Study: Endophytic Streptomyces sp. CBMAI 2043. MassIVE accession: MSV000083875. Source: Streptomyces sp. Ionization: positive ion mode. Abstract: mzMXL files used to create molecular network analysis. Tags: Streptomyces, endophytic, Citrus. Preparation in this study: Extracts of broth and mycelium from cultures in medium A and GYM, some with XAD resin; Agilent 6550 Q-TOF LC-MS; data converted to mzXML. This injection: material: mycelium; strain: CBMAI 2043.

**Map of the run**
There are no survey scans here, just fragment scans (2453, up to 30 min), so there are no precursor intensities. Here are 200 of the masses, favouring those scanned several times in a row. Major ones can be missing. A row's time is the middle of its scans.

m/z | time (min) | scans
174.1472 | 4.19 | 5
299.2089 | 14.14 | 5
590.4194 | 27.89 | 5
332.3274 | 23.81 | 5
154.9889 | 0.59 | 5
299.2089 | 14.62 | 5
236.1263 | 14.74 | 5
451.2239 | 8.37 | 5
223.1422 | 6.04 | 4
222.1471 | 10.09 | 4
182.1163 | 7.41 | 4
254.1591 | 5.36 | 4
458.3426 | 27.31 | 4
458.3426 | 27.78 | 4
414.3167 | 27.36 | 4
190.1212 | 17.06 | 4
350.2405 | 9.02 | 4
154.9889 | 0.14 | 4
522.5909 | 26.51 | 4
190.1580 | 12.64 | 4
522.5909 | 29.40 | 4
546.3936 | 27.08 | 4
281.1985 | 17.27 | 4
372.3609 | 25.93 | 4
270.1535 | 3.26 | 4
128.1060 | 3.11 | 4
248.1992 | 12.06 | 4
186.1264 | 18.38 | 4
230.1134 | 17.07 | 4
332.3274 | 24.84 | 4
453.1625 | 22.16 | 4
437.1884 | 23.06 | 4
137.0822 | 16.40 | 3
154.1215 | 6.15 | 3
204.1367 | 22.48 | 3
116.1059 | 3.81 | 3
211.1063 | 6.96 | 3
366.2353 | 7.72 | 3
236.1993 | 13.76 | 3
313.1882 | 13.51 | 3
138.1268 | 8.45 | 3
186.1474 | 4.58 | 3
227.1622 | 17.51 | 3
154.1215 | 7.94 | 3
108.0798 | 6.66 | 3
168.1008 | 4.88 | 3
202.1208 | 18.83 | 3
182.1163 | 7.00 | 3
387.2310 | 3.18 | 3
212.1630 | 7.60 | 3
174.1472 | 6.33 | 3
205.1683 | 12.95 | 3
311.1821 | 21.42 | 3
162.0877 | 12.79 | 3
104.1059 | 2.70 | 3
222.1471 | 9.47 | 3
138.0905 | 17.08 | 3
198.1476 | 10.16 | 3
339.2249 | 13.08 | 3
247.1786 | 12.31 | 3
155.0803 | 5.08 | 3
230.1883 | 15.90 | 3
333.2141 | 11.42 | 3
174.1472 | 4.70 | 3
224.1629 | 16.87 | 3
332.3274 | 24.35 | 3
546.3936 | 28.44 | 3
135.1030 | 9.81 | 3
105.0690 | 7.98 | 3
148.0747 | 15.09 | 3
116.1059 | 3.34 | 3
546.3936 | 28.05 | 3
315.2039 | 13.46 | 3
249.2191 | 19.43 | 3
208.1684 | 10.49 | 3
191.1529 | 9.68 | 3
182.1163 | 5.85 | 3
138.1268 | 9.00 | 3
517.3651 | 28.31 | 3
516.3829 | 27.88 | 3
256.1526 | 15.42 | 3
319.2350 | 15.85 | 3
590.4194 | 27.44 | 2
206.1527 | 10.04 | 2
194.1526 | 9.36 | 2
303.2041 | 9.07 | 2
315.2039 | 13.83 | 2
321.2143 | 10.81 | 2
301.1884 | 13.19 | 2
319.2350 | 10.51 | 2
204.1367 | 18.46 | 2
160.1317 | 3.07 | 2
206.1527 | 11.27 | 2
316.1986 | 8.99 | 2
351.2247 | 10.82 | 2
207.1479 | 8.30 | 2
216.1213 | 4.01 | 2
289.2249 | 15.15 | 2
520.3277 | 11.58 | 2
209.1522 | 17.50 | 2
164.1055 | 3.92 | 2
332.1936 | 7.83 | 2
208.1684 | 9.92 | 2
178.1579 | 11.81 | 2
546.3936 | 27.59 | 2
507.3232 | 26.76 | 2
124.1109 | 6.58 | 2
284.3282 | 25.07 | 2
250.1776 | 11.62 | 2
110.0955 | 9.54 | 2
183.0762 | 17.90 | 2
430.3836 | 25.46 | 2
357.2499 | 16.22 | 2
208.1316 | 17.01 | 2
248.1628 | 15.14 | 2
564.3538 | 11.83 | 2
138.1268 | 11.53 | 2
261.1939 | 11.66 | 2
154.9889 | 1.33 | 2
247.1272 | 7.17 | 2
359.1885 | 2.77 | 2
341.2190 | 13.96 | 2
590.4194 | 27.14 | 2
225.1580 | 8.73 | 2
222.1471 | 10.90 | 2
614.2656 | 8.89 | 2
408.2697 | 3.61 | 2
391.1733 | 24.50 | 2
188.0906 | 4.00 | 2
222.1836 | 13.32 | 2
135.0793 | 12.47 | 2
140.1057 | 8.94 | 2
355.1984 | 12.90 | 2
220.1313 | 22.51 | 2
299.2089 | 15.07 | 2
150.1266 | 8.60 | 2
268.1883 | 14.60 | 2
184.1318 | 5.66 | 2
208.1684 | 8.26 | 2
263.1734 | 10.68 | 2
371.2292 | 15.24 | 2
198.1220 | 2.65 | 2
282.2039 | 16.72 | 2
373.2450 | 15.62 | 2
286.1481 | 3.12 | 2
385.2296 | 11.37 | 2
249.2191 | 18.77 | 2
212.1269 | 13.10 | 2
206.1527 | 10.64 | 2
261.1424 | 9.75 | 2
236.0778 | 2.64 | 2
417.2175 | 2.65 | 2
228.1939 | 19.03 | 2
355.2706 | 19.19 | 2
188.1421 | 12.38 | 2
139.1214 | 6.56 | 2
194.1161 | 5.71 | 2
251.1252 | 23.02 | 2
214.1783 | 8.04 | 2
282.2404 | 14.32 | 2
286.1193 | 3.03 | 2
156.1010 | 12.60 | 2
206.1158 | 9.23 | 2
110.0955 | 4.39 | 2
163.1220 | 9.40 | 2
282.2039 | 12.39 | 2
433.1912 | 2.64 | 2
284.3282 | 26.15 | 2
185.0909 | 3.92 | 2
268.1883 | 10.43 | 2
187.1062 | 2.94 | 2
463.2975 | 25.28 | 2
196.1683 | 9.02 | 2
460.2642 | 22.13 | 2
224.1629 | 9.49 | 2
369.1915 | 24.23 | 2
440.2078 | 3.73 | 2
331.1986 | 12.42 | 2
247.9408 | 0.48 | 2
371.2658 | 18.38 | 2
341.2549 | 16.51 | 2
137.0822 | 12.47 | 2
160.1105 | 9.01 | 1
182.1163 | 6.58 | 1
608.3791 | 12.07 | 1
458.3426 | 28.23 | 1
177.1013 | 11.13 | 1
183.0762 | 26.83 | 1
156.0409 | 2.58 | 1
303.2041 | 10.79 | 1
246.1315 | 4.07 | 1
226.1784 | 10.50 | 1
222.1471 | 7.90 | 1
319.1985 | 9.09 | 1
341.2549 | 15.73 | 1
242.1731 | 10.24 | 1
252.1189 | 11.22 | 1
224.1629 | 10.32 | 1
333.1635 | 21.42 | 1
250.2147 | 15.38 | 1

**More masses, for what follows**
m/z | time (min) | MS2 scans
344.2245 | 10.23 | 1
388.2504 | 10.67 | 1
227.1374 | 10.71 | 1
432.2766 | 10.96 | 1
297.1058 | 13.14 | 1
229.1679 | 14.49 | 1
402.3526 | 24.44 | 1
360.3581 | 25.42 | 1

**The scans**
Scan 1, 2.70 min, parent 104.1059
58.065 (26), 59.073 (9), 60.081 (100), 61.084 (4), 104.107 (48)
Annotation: Choline, C[N+](C)(C)CCO; C5H14NO, [M]+. No standard was run. Estimated probability 0.93. Class: Organonitrogen compounds.
Candidates for C5H14NO [M]+, with the chance of each: Choline, C[N+](C)(C)CCO 0.93 | none of these 0.07
Annotated peaks: 58.065 C3H8N+ dimethyliminium | 60.081 C3H10N+ protonated trimethylamine | 104.107 C5H14NO+ (precursor)

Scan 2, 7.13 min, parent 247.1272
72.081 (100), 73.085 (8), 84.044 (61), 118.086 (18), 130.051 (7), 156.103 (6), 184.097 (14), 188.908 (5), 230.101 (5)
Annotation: [M+H]+ of C10H18N2O5, probably gamma-glutamylvaline, CC(C)C(NC(=O)CCC(N)C(=O)O)C(=O)O. Estimated probability 0.70. Class: Carboxylic acids and derivatives.
Candidates for C10H18N2O5 [M+H]+, with the chance of each: gamma-glutamylvaline, CC(C)C(NC(=O)CCC(N)C(=O)O)C(=O)O 0.70 | 2-amino-5-[[(1S)-1-carboxybutyl]amino]-5-oxopentanoic acid, CCCC(NC(=O)CCC(N)C(=O)O)C(=O)O 0.04 | none of these 0.26
Annotated peaks: 72.081 C4H10N+ valine immonium | 84.044 C4H6NO+ | 118.086 C5H12NO2+ from *NC(C(=O)O)C(C)C | 130.051 C5H8NO3+ from *C(=O)CCC(N)C(=O)O | 156.103 C8H14NO2+ (loss of C2H5NO3) | 184.097 C9H14NO3+ (loss of CH5NO2) | 230.101 C10H16NO5+ (loss of NH3)

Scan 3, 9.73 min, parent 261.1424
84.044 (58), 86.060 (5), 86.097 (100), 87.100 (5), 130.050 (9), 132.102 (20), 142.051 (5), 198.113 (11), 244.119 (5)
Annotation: C11H20N2O5, seen as [M+H]+. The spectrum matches gamma-Glutamylleucine, CC(C)CC(NC(=O)CCC(N)C(=O)O)C(=O)O (MSI level 2). Isomers are not excluded.
Annotated peaks: 84.044 C4H6NO+ | 86.060 C4H8NO+ | 86.097 C5H12N+ | 130.050 C5H8NO3+ | 132.102 C6H14NO2+ | 198.113 C10H16NO3+ (loss of CH5NO2) | 244.119 C11H18NO5+ (loss of NH3)

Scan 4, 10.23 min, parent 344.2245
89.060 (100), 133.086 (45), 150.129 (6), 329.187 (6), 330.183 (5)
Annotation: heptaethylene glycol, OCCOCCOCCOCCOCCOCCOCCO; C14H30O8, [M+NH4]+. No standard was run. Estimated probability 1.00. Class: Organooxygen compounds.
Candidates for C14H30O8 [M+NH4]+, with the chance of each: heptaethylene glycol, OCCOCCOCCOCCOCCOCCOCCO 1.00 | none of these 0.00
Annotated peaks: 89.060 C4H9O2+ from *CCOCCO | 133.086 C6H13O3+ from *CCOCCOCCO | 150.129 C10H16N+

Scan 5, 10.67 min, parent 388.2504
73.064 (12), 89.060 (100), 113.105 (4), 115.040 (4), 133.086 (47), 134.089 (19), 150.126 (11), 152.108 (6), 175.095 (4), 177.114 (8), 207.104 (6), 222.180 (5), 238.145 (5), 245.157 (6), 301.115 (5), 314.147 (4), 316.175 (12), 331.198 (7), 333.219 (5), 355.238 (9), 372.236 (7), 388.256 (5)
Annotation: [M+NH4]+ of C16H34O9, probably Octaethylene glycol, OCCOCCOCCOCCOCCOCCOCCOCCO. Estimated probability 0.85. Class: Organooxygen compounds. A better scan would help confirm this.
Candidates for C16H34O9 [M+NH4]+, with the chance of each: Octaethylene glycol, OCCOCCOCCOCCOCCOCCOCCOCCO 0.85 | none of these 0.15
Annotated peaks: 73.064 C4H9O+ | 89.060 C4H9O2+ from *CCOCCO | 115.040 C5H7O3+ | 133.086 C6H13O3+ from *CCOCCOCCO | 152.108 C9H14NO+ | 388.256 C16H38NO9+ (precursor)

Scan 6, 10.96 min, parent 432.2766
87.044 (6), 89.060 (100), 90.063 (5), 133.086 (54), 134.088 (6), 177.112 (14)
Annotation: [M+NH4]+ of C18H38O10, probably Nonaethylene glycol, OCCOCCOCCOCCOCCOCCOCCOCCOCCO. Estimated probability 0.87. Class: Organooxygen compounds.
Candidates for C18H38O10 [M+NH4]+, with the chance of each: Nonaethylene glycol, OCCOCCOCCOCCOCCOCCOCCOCCOCCO 0.87 | none of these 0.13
Annotated peaks: 87.044 C4H7O2+ | 89.060 C4H9O2+ from *CCOCCO | 133.086 C6H13O3+ from *CCOCCOCCO | 177.112 C8H17O4+ from *CCOCCOCCOCCO

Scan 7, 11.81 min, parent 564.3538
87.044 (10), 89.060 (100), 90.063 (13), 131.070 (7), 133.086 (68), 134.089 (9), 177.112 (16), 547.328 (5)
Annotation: Level 3: C24H50O13 | [M+NH4]+ | dodecaethylene glycol or isomer | OCCOCCOCCOCCOCCOCCOCCOCCOCCOCCOCCOCCO.
Annotated peaks: 87.044 C4H7O2+ | 89.060 C4H9O2+ | 131.070 C6H11O3+ | 133.086 C6H13O3+ | 177.112 C8H17O4+

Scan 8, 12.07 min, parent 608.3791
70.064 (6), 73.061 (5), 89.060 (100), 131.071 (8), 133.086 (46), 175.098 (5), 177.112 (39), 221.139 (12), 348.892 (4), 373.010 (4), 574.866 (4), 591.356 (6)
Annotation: HO-PEG13-OH, OCCOCCOCCOCCOCCOCCOCCOCCOCCOCCOCCOCCOCCO; C26H54O14, [M+NH4]+. No standard was run. Estimated probability 0.94. Class: Organooxygen compounds.
Candidates for C26H54O14 [M+NH4]+, with the chance of each: HO-PEG13-OH, OCCOCCOCCOCCOCCOCCOCCOCCOCCOCCOCCOCCOCCO 0.94 | none of these 0.06
Annotated peaks: 89.060 C4H9O2+ from *CCOCCO | 131.071 C6H11O3+ | 133.086 C6H13O3+ from *CCOCCOCCO | 177.112 C8H17O4+ from *CCOCCOCCOCCO | 221.139 C10H21O5+ from *CCOCCOCCOCCOCCO | 591.356 C26H55O14+ (loss of NH3)

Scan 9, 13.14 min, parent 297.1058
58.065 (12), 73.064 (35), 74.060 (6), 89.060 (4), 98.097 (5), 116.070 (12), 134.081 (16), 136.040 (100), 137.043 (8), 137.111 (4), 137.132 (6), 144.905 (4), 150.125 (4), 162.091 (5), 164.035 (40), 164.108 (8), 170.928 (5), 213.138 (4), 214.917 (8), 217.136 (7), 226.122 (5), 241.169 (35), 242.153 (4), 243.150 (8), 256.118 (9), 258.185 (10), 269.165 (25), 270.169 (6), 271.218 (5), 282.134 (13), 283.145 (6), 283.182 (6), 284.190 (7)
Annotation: [M+H]+ of C13H16N2O6; a weak lead is COC(=O)C(NC(=O)c1cccc(NC=O)c1O)C(C)O or something close to it. Estimated probability 0.64.
Candidates for C13H16N2O6 [M+H]+, with the chance of each: COC(=O)C(NC(=O)c1cccc(NC=O)c1O)C(C)O 0.43 | COCCNC(=O)COC(=O)Cc1ccccc1[N+](=O)[O-] 0.06 | none of these 0.51
Annotated peaks: 58.065 C3H8N+ | 73.064 C4H9O+ | 74.060 C3H8NO+ | 89.060 C4H9O2+ | 98.097 C6H12N+ | 116.070 C5H10NO2+ | 134.081 C5H12NO3+ | 136.040 C7H6NO2+ | 137.132 C10H17+ | 162.091 C10H12NO+ | 164.035 C8H6NO3+ | 164.108 C10H14NO+

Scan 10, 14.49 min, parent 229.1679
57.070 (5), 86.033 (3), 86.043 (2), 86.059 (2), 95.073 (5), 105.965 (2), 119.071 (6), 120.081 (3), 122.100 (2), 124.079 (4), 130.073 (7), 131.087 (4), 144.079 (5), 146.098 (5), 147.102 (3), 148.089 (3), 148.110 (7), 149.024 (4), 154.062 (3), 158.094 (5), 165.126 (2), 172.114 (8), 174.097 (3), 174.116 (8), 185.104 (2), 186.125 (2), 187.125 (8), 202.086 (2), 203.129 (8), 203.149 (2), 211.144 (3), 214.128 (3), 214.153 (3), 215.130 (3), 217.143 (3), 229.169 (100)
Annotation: Tentatively Vabicaserin, c1cc2c3c(c1)C1CCCC1CN3CCNC2 (C15H20N2, [M+H]+).

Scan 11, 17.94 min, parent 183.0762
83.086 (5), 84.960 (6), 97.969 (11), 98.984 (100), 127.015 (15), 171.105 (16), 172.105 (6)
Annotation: [M+H]+ of C6H15O4P; a weak lead is Triethyl phosphate, CCOP(=O)(OCC)OCC or something close to it. Estimated probability 0.63.
Candidates for C6H15O4P [M+H]+, with the chance of each: Triethyl phosphate, CCOP(=O)(OCC)OCC 0.38 | none of these 0.62
Annotated peaks: 83.086 C6H11+ | 98.984 H4O4P+ (loss of C6H12) | 127.015 C2H8O4P+ (loss of C4H8)

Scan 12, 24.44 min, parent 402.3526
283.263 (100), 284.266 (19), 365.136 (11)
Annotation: [M]+ of C23H48NO4; a weak lead is 2-hexadecanoyloxyethyl-bis(2-hydroxyethyl)-methylazanium, CCCCCCCCCCCCCCCC(=O)OCC[N+](C)(CCO)CCO or something close to it. A better scan would help confirm this. Estimated probability 0.63.
Annotated peaks: 283.263 C18H35O2+

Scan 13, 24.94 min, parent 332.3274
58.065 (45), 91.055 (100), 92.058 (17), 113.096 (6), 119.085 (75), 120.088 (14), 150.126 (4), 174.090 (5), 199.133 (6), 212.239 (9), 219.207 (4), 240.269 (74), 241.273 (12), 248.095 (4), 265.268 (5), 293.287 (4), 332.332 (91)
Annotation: [M]+ of C23H42N; probably Benzyl-dimethyl-tetradecylammonium, CCCCCCCCCCCCCC[N+](C)(C)Cc1ccccc1 or a near isomer. A better scan would help confirm this. Estimated probability 0.80.
Annotated peaks: 58.065 C3H8N+ | 91.055 C7H7+ | 119.085 C9H11+ | 240.269 C16H34N+ (loss of C7H8) | 332.332 C23H42N+ (precursor)

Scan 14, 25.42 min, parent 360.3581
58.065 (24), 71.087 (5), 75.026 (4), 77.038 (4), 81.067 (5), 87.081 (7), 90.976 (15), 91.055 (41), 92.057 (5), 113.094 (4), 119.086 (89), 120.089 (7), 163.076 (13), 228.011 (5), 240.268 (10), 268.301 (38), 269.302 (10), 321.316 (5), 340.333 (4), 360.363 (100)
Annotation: [M]+ of C25H46N; probably Cetalkonium, CCCCCCCCCCCCCCCC[N+](C)(C)Cc1ccccc1 or a near isomer. Estimated probability 0.88. Class: Benzene and substituted derivatives.
Annotated peaks: 58.065 C3H8N+ | 71.087 C5H11+ | 77.038 C6H5+ | 91.055 C7H7+ | 119.086 C9H11+ | 240.268 C16H34N+ | 268.301 C18H38N+ (loss of C7H8) | 360.363 C25H46N+ (precursor)

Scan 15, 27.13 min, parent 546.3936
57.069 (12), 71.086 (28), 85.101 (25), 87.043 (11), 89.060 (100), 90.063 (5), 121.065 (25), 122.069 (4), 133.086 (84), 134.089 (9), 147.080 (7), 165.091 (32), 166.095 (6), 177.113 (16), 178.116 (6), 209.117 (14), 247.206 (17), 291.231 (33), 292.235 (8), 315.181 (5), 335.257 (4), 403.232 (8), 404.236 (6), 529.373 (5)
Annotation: [M+NH4]+ of C29H52O8; a weak lead is CCCCCCCCCc1ccc(OCCOCCOCCOCCOCCOCCOCCO)cc1 or something close to it. Estimated probability 0.52. Class: Benzene and substituted derivatives.
Candidates for C29H52O8 [M+NH4]+, with the chance of each: CCCCCCCCCc1ccc(OCCOCCOCCOCCOCCOCCOCCO)cc1 0.22 | CCCCCCC(C)(C)c1ccc(OCCOCCOCCOCCOCCOCCOCCO)cc1 0.18 | none of these 0.60
Annotated peaks: 71.086 C5H11+ | 85.101 C6H13+ | 87.043 C4H7O2+ | 121.065 C8H9O+ | 147.080 C10H11O+ | 165.091 C10H13O2+ | 209.117 C12H17O3+ | 247.206 C17H27O+ | 291.231 C19H31O2+ | 315.181 C16H27O6+ | 403.232 C20H35O8+ | 529.373 C29H53O8+ (loss of NH3)

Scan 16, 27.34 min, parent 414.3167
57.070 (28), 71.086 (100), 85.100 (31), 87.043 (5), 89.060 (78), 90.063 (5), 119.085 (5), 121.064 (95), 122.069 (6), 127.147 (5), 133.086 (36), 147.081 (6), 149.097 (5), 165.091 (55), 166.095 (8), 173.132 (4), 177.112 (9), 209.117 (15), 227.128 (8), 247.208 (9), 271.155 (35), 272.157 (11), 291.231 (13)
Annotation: [M+NH4]+ of C23H40O5; a weak lead is nonoxynol 4, CCCCCCCCCc1ccc(OCCOCCOCCOCCO)cc1 or something close to it. Estimated probability 0.51.
Annotated peaks: 57.070 C4H9+ | 71.086 C5H11+ | 85.100 C6H13+ | 119.085 C9H11+ | 121.064 C8H9O+ | 127.147 C9H19+ | 147.081 C10H11O+ | 165.091 C10H13O2+ | 173.132 C13H17+ | 209.117 C12H17O3+ | 227.128 C12H19O4+ | 271.155 C14H23O5+

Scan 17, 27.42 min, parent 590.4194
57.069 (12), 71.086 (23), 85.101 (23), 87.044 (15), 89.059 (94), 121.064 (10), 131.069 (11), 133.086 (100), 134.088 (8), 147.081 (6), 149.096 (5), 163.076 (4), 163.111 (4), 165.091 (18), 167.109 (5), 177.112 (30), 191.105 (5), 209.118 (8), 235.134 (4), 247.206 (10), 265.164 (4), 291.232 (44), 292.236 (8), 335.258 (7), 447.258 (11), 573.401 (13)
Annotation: [M+NH4]+ of C31H56O9; a weak lead is CCCCCCCCCc1ccc(OCCOCCOCCOCCOCCOCCOCCOCCO)cc1 or something close to it. Estimated probability 0.52.
Candidates for C31H56O9 [M+NH4]+, with the chance of each: CCCCCCCCCc1ccc(OCCOCCOCCOCCOCCOCCOCCOCCO)cc1 0.30 | CCCCCCC(C)(C)c1ccc(OCCOCCOCCOCCOCCOCCOCCOCCO)cc1 0.20 | none of these 0.50
Annotated peaks: 57.069 C4H9+ | 71.086 C5H11+ | 85.101 C6H13+ | 87.044 C4H7O2+ | 121.064 C8H9O+ | 147.081 C10H11O+ | 149.096 C10H13O+ | 163.076 C10H11O2+ | 163.111 C11H15O+ | 165.091 C10H13O2+ | 209.118 C12H17O3+ | 235.134 C14H19O3+ | 247.206 C17H27O+ | 265.164 C12H25O6+ | 291.232 C19H31O2+ | 447.258 C22H39O9+ | 573.401 C31H57O9+ (loss of NH3)

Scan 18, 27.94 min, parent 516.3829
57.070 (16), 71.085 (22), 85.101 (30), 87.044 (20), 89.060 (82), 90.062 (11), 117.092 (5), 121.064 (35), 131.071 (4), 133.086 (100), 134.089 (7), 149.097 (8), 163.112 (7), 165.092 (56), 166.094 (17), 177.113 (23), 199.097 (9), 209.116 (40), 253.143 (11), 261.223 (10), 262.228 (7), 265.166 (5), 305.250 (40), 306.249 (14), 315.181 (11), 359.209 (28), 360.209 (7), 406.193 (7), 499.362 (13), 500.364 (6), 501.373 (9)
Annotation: [M+NH4]+ of C28H50O7; a weak lead is CCCCCCCCCCc1ccc(OCCOCCOCCOCCOCCOCCO)cc1 or something close to it. Estimated probability 0.52.
Candidates for C28H50O7 [M+NH4]+, with the chance of each: CCCCCCCCCCc1ccc(OCCOCCOCCOCCOCCOCCO)cc1 0.30 | CCCCCCCC(C)(C)c1ccc(OCCOCCOCCOCCOCCOCCO)cc1 (in silico) 0.03 | none of these 0.67
Annotated peaks: 57.070 C4H9+ | 71.085 C5H11+ | 85.101 C6H13+ | 87.044 C4H7O2+ | 117.092 C6H13O2+ | 121.064 C8H9O+ | 163.112 C11H15O+ | 165.092 C10H13O2+ | 199.097 C10H15O4+ | 253.143 C14H21O4+ | 315.181 C16H27O6+ | 499.362 C28H51O7+ (loss of NH3)

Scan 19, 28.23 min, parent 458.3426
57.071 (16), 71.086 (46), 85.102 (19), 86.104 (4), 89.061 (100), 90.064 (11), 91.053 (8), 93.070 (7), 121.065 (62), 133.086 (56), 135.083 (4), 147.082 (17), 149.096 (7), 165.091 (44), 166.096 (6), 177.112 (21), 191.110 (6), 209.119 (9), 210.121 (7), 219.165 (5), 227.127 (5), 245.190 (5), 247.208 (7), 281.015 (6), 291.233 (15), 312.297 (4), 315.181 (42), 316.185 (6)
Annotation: [M+NH4]+ of C25H44O6; a weak lead is CCCCCCCCCc1ccc(OCCOCCOCCOCCOCCO)cc1 or something close to it. Estimated probability 0.51. Class: Benzene and substituted derivatives.
Candidates for C25H44O6 [M+NH4]+, with the chance of each: CCCCCCCCCc1ccc(OCCOCCOCCOCCOCCO)cc1 0.17 | CCCCCCC(C)(C)c1ccc(OCCOCCOCCOCCOCCO)cc1 0.13 | none of these 0.70
Annotated peaks: 57.071 C4H9+ | 71.086 C5H11+ | 85.102 C6H13+ | 93.070 C7H9+ | 121.065 C8H9O+ | 149.096 C10H13O+ | 165.091 C10H13O2+ | 227.127 C12H19O4+ | 245.190 C17H25O+ | 315.181 C16H27O6+

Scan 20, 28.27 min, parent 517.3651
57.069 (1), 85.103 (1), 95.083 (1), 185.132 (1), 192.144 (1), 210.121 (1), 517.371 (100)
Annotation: [M+Na]+ of C26H54O8; a weak lead is Dodecylheptaglycol, CCCCCCCCCCCCOCCOCCOCCOCCOCCOCCOCCO or something close to it. A better scan would help confirm this. Estimated probability 0.64.
Annotated peaks: 57.069 C4H9+ | 185.132 C14H17+ | 517.371 C26H54NaO8+ (precursor)

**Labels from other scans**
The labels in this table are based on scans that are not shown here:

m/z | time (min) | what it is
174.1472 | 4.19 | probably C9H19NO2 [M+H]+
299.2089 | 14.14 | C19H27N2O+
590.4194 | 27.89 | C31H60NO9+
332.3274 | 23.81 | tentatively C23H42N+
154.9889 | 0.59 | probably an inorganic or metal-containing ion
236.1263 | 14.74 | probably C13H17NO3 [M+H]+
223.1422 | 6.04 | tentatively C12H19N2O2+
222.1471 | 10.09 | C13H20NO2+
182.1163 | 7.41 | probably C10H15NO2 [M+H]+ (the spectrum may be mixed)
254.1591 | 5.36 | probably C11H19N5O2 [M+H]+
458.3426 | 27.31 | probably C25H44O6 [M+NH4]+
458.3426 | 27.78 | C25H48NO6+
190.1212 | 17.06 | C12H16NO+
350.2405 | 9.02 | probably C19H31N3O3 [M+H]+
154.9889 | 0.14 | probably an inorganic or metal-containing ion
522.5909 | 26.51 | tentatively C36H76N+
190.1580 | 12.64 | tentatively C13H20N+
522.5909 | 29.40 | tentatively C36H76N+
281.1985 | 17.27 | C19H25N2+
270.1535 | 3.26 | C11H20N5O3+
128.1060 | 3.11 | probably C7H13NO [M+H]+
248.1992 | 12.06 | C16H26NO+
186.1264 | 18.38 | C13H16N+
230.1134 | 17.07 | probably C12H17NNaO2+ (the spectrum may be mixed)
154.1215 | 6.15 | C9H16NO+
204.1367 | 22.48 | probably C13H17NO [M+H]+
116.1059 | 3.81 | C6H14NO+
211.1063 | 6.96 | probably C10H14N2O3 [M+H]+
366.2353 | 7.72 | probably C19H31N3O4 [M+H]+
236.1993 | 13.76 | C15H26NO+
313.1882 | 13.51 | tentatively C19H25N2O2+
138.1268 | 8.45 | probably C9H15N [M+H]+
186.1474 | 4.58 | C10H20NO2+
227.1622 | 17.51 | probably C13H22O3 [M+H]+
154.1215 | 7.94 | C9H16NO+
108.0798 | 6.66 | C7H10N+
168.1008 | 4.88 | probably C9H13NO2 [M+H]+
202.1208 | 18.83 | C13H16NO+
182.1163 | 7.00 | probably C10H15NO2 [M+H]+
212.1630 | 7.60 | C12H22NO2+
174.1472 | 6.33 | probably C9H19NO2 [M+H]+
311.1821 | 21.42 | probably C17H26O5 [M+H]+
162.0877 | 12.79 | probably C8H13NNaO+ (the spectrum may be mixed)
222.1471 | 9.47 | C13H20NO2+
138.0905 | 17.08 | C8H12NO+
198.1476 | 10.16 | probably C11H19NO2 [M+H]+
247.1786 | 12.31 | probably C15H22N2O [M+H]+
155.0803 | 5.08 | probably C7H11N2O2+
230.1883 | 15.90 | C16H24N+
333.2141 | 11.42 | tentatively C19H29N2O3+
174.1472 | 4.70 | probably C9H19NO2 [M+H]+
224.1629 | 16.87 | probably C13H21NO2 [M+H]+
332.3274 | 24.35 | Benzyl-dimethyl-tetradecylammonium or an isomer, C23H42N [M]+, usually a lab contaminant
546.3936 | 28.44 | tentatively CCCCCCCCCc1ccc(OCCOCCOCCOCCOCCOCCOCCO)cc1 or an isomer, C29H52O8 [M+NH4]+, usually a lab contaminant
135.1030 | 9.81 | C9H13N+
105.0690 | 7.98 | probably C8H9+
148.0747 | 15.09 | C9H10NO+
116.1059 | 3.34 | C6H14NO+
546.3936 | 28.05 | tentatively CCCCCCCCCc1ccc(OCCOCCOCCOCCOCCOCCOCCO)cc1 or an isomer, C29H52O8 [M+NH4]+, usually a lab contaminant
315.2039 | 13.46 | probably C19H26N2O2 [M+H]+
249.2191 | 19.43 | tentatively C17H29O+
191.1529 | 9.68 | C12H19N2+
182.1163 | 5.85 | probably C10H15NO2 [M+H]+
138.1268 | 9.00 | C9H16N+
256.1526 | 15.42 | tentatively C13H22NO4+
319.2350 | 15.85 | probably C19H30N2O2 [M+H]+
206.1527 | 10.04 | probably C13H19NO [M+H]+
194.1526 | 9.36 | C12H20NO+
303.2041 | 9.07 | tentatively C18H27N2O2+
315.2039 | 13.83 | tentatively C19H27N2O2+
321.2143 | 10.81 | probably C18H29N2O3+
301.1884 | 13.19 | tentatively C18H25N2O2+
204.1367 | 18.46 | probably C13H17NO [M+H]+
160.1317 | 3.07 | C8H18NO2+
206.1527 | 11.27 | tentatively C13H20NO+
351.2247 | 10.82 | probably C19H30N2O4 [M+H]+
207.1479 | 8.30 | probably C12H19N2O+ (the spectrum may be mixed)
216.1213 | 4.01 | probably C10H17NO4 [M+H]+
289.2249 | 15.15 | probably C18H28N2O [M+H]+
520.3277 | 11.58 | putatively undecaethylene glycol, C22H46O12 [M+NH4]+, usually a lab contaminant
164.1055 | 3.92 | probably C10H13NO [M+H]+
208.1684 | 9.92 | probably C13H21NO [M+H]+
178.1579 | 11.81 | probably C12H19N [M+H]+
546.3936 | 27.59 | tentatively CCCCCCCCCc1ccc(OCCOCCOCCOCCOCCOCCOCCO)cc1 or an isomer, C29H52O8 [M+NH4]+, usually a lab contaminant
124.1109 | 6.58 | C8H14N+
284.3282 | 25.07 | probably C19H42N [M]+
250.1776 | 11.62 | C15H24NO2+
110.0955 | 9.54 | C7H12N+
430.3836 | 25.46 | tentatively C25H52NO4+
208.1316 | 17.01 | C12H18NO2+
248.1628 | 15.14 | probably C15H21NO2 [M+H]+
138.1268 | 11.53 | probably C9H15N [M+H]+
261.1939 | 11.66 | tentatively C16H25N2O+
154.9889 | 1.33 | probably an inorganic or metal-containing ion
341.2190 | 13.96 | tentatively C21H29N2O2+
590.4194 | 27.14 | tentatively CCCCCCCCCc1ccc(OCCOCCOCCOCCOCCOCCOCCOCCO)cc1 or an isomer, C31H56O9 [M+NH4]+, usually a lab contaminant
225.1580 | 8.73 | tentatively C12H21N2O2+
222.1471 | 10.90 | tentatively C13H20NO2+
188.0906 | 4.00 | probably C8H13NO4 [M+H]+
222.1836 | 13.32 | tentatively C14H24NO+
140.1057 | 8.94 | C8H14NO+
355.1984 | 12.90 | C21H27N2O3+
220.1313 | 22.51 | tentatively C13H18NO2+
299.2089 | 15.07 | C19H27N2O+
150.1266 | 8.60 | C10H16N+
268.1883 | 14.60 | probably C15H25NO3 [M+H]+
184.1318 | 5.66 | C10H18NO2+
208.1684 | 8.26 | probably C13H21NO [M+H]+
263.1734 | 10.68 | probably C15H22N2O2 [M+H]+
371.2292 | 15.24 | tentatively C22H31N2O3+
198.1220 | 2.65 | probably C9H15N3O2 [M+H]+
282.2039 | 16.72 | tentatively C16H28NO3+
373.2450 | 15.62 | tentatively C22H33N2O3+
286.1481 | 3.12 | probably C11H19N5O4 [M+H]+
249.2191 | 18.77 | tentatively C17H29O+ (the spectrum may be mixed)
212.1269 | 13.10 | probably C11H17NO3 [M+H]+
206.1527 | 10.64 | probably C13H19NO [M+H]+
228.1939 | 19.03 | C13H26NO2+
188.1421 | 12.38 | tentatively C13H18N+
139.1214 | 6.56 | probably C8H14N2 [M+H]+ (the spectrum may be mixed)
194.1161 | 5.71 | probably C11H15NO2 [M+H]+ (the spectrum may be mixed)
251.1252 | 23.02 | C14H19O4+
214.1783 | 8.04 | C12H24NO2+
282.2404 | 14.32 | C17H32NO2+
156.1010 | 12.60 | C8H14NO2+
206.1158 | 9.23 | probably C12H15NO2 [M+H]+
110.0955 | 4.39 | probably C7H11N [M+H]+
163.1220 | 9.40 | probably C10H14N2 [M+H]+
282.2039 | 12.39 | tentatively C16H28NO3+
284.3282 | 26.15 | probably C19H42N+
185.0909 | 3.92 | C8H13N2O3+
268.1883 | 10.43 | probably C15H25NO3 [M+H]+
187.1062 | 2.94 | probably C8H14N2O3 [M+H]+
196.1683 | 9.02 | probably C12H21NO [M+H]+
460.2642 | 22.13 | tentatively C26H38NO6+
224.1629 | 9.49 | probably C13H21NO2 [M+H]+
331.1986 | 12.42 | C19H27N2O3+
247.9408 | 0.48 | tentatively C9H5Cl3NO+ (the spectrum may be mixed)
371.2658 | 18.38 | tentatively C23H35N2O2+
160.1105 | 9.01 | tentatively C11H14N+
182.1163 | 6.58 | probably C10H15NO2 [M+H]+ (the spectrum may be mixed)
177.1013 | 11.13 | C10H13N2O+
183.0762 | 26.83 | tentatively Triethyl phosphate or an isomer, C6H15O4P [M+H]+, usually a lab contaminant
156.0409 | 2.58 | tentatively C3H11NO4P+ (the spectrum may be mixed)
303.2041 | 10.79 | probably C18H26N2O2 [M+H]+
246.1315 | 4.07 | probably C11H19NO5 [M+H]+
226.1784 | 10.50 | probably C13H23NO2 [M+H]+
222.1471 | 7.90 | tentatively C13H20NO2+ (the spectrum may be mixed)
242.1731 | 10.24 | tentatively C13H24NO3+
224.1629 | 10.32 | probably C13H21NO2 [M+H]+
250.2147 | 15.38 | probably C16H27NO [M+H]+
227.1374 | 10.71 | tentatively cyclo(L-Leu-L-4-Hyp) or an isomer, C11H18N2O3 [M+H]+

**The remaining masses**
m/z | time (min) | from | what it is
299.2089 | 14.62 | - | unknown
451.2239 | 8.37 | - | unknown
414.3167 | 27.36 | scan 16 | tentatively nonoxynol 4 or an isomer, C23H40O5 [M+NH4]+, usually a lab contaminant
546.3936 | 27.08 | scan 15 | tentatively CCCCCCCCCc1ccc(OCCOCCOCCOCCOCCOCCOCCO)cc1 or an isomer, C29H52O8 [M+NH4]+, usually a lab contaminant
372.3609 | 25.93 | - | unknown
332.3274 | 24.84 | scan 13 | likely Benzyl-dimethyl-tetradecylammonium or an isomer, C23H42N [M]+, usually a lab contaminant
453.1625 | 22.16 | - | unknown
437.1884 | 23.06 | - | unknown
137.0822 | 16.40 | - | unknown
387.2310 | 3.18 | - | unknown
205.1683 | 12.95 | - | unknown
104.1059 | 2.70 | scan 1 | Choline, C5H14NO [M]+
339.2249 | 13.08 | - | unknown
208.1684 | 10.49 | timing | probably [M+H-H2O]+ of the molecule that gives 226.1784 (C13H23NO2)
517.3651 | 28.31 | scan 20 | tentatively Dodecylheptaglycol or an isomer, C26H54O8 [M+Na]+, usually a lab contaminant
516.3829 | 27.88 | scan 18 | tentatively CCCCCCCCCCc1ccc(OCCOCCOCCOCCOCCOCCO)cc1 or an isomer, C28H50O7 [M+NH4]+, usually a lab contaminant
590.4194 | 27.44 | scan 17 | tentatively CCCCCCCCCc1ccc(OCCOCCOCCOCCOCCOCCOCCOCCO)cc1 or an isomer, C31H56O9 [M+NH4]+, usually a lab contaminant
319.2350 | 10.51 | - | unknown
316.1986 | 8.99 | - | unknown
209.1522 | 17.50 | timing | probably [M+H-H2O]+ of the molecule that gives 227.1622 (C13H22O3)
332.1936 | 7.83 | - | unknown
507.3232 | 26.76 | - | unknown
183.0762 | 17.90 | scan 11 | tentatively Triethyl phosphate or an isomer, C6H15O4P [M+H]+, usually a lab contaminant
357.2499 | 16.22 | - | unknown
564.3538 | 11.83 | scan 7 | tentatively dodecaethylene glycol or an isomer, C24H50O13 [M+NH4]+, usually a lab contaminant
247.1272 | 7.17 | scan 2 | likely gamma-glutamylvaline, C10H18N2O5 [M+H]+
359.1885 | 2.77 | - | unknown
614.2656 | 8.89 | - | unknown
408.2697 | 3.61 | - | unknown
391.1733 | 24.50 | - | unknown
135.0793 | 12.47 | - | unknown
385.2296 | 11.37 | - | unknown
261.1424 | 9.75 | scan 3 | putatively gamma-Glutamylleucine or an isomer, C11H20N2O5 [M+H]+
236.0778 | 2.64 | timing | probably [M+K]+ of the molecule that gives 198.1220 (C9H15N3O2)
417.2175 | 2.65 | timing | probably [2M+Na]+ of the molecule that gives 198.1220 (C9H15N3O2)
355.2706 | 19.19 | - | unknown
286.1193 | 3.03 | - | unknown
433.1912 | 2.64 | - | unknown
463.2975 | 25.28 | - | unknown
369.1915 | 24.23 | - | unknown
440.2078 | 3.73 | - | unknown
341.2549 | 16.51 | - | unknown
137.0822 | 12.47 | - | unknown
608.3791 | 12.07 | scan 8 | HO-PEG13-OH, C26H54O14 [M+NH4]+, usually a lab contaminant
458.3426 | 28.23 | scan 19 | tentatively CCCCCCCCCc1ccc(OCCOCCOCCOCCOCCO)cc1 or an isomer, C25H44O6 [M+NH4]+, usually a lab contaminant
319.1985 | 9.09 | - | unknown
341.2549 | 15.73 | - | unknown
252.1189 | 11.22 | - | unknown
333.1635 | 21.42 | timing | probably [M+Na]+ of the molecule that gives 311.1821 (C17H26O5)
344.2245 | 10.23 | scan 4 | heptaethylene glycol, C14H30O8 [M+NH4]+, usually a lab contaminant
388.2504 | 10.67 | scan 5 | likely Octaethylene glycol, C16H34O9 [M+NH4]+, usually a lab contaminant
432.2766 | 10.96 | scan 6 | likely Nonaethylene glycol, C18H38O10 [M+NH4]+, usually a lab contaminant
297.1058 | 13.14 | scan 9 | tentatively COC(=O)C(NC(=O)c1cccc(NC=O)c1O)C(C)O or an isomer, C13H16N2O6 [M+H]+
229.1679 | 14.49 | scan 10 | tentatively Vabicaserin, C15H20N2 [M+H]+
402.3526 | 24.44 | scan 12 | tentatively 2-hexadecanoyloxyethyl-bis(2-hydroxyethyl)-methylazanium or an isomer, C23H48NO4 [M]+, usually a lab contaminant
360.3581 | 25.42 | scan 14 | likely Cetalkonium or an isomer, C25H46N [M]+, usually a lab contaminant

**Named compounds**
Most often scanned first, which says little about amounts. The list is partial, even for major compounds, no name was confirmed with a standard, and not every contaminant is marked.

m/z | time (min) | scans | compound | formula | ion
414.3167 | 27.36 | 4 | tentatively nonoxynol 4 or an isomer, usually a lab contaminant | C23H40O5 | [M+NH4]+
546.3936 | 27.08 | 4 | tentatively CCCCCCCCCc1ccc(OCCOCCOCCOCCOCCOCCOCCO)cc1 or an isomer, usually a lab contaminant | C29H52O8 | [M+NH4]+
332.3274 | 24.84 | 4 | likely Benzyl-dimethyl-tetradecylammonium or an isomer, usually a lab contaminant | C23H42N | [M]+
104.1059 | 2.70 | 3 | Choline | C5H14NO | [M]+
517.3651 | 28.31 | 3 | tentatively Dodecylheptaglycol or an isomer, usually a lab contaminant | C26H54O8 | [M+Na]+
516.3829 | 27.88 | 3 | tentatively CCCCCCCCCCc1ccc(OCCOCCOCCOCCOCCOCCO)cc1 or an isomer, usually a lab contaminant | C28H50O7 | [M+NH4]+
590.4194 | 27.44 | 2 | tentatively CCCCCCCCCc1ccc(OCCOCCOCCOCCOCCOCCOCCOCCO)cc1 or an isomer, usually a lab contaminant | C31H56O9 | [M+NH4]+
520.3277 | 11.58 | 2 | putatively undecaethylene glycol, usually a lab contaminant | C22H46O12 | [M+NH4]+
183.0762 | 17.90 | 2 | tentatively Triethyl phosphate or an isomer, usually a lab contaminant | C6H15O4P | [M+H]+
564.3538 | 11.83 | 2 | tentatively dodecaethylene glycol or an isomer, usually a lab contaminant | C24H50O13 | [M+NH4]+
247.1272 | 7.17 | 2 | likely gamma-glutamylvaline | C10H18N2O5 | [M+H]+
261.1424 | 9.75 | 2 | putatively gamma-Glutamylleucine or an isomer | C11H20N2O5 | [M+H]+
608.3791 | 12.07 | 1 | HO-PEG13-OH, usually a lab contaminant | C26H54O14 | [M+NH4]+
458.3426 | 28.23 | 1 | tentatively CCCCCCCCCc1ccc(OCCOCCOCCOCCOCCO)cc1 or an isomer, usually a lab contaminant | C25H44O6 | [M+NH4]+
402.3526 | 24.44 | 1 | tentatively 2-hexadecanoyloxyethyl-bis(2-hydroxyethyl)-methylazanium or an isomer, usually a lab contaminant | C23H48NO4 | [M]+
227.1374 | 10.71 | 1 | tentatively cyclo(L-Leu-L-4-Hyp) or an isomer | C11H18N2O3 | [M+H]+
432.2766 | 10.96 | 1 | likely Nonaethylene glycol, usually a lab contaminant | C18H38O10 | [M+NH4]+
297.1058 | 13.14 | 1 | tentatively COC(=O)C(NC(=O)c1cccc(NC=O)c1O)C(C)O or an isomer | C13H16N2O6 | [M+H]+
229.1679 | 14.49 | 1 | tentatively Vabicaserin | C15H20N2 | [M+H]+
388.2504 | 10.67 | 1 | likely Octaethylene glycol, usually a lab contaminant | C16H34O9 | [M+NH4]+
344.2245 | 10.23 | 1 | heptaethylene glycol, usually a lab contaminant | C14H30O8 | [M+NH4]+
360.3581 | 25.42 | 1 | likely Cetalkonium or an isomer, usually a lab contaminant | C25H46N | [M]+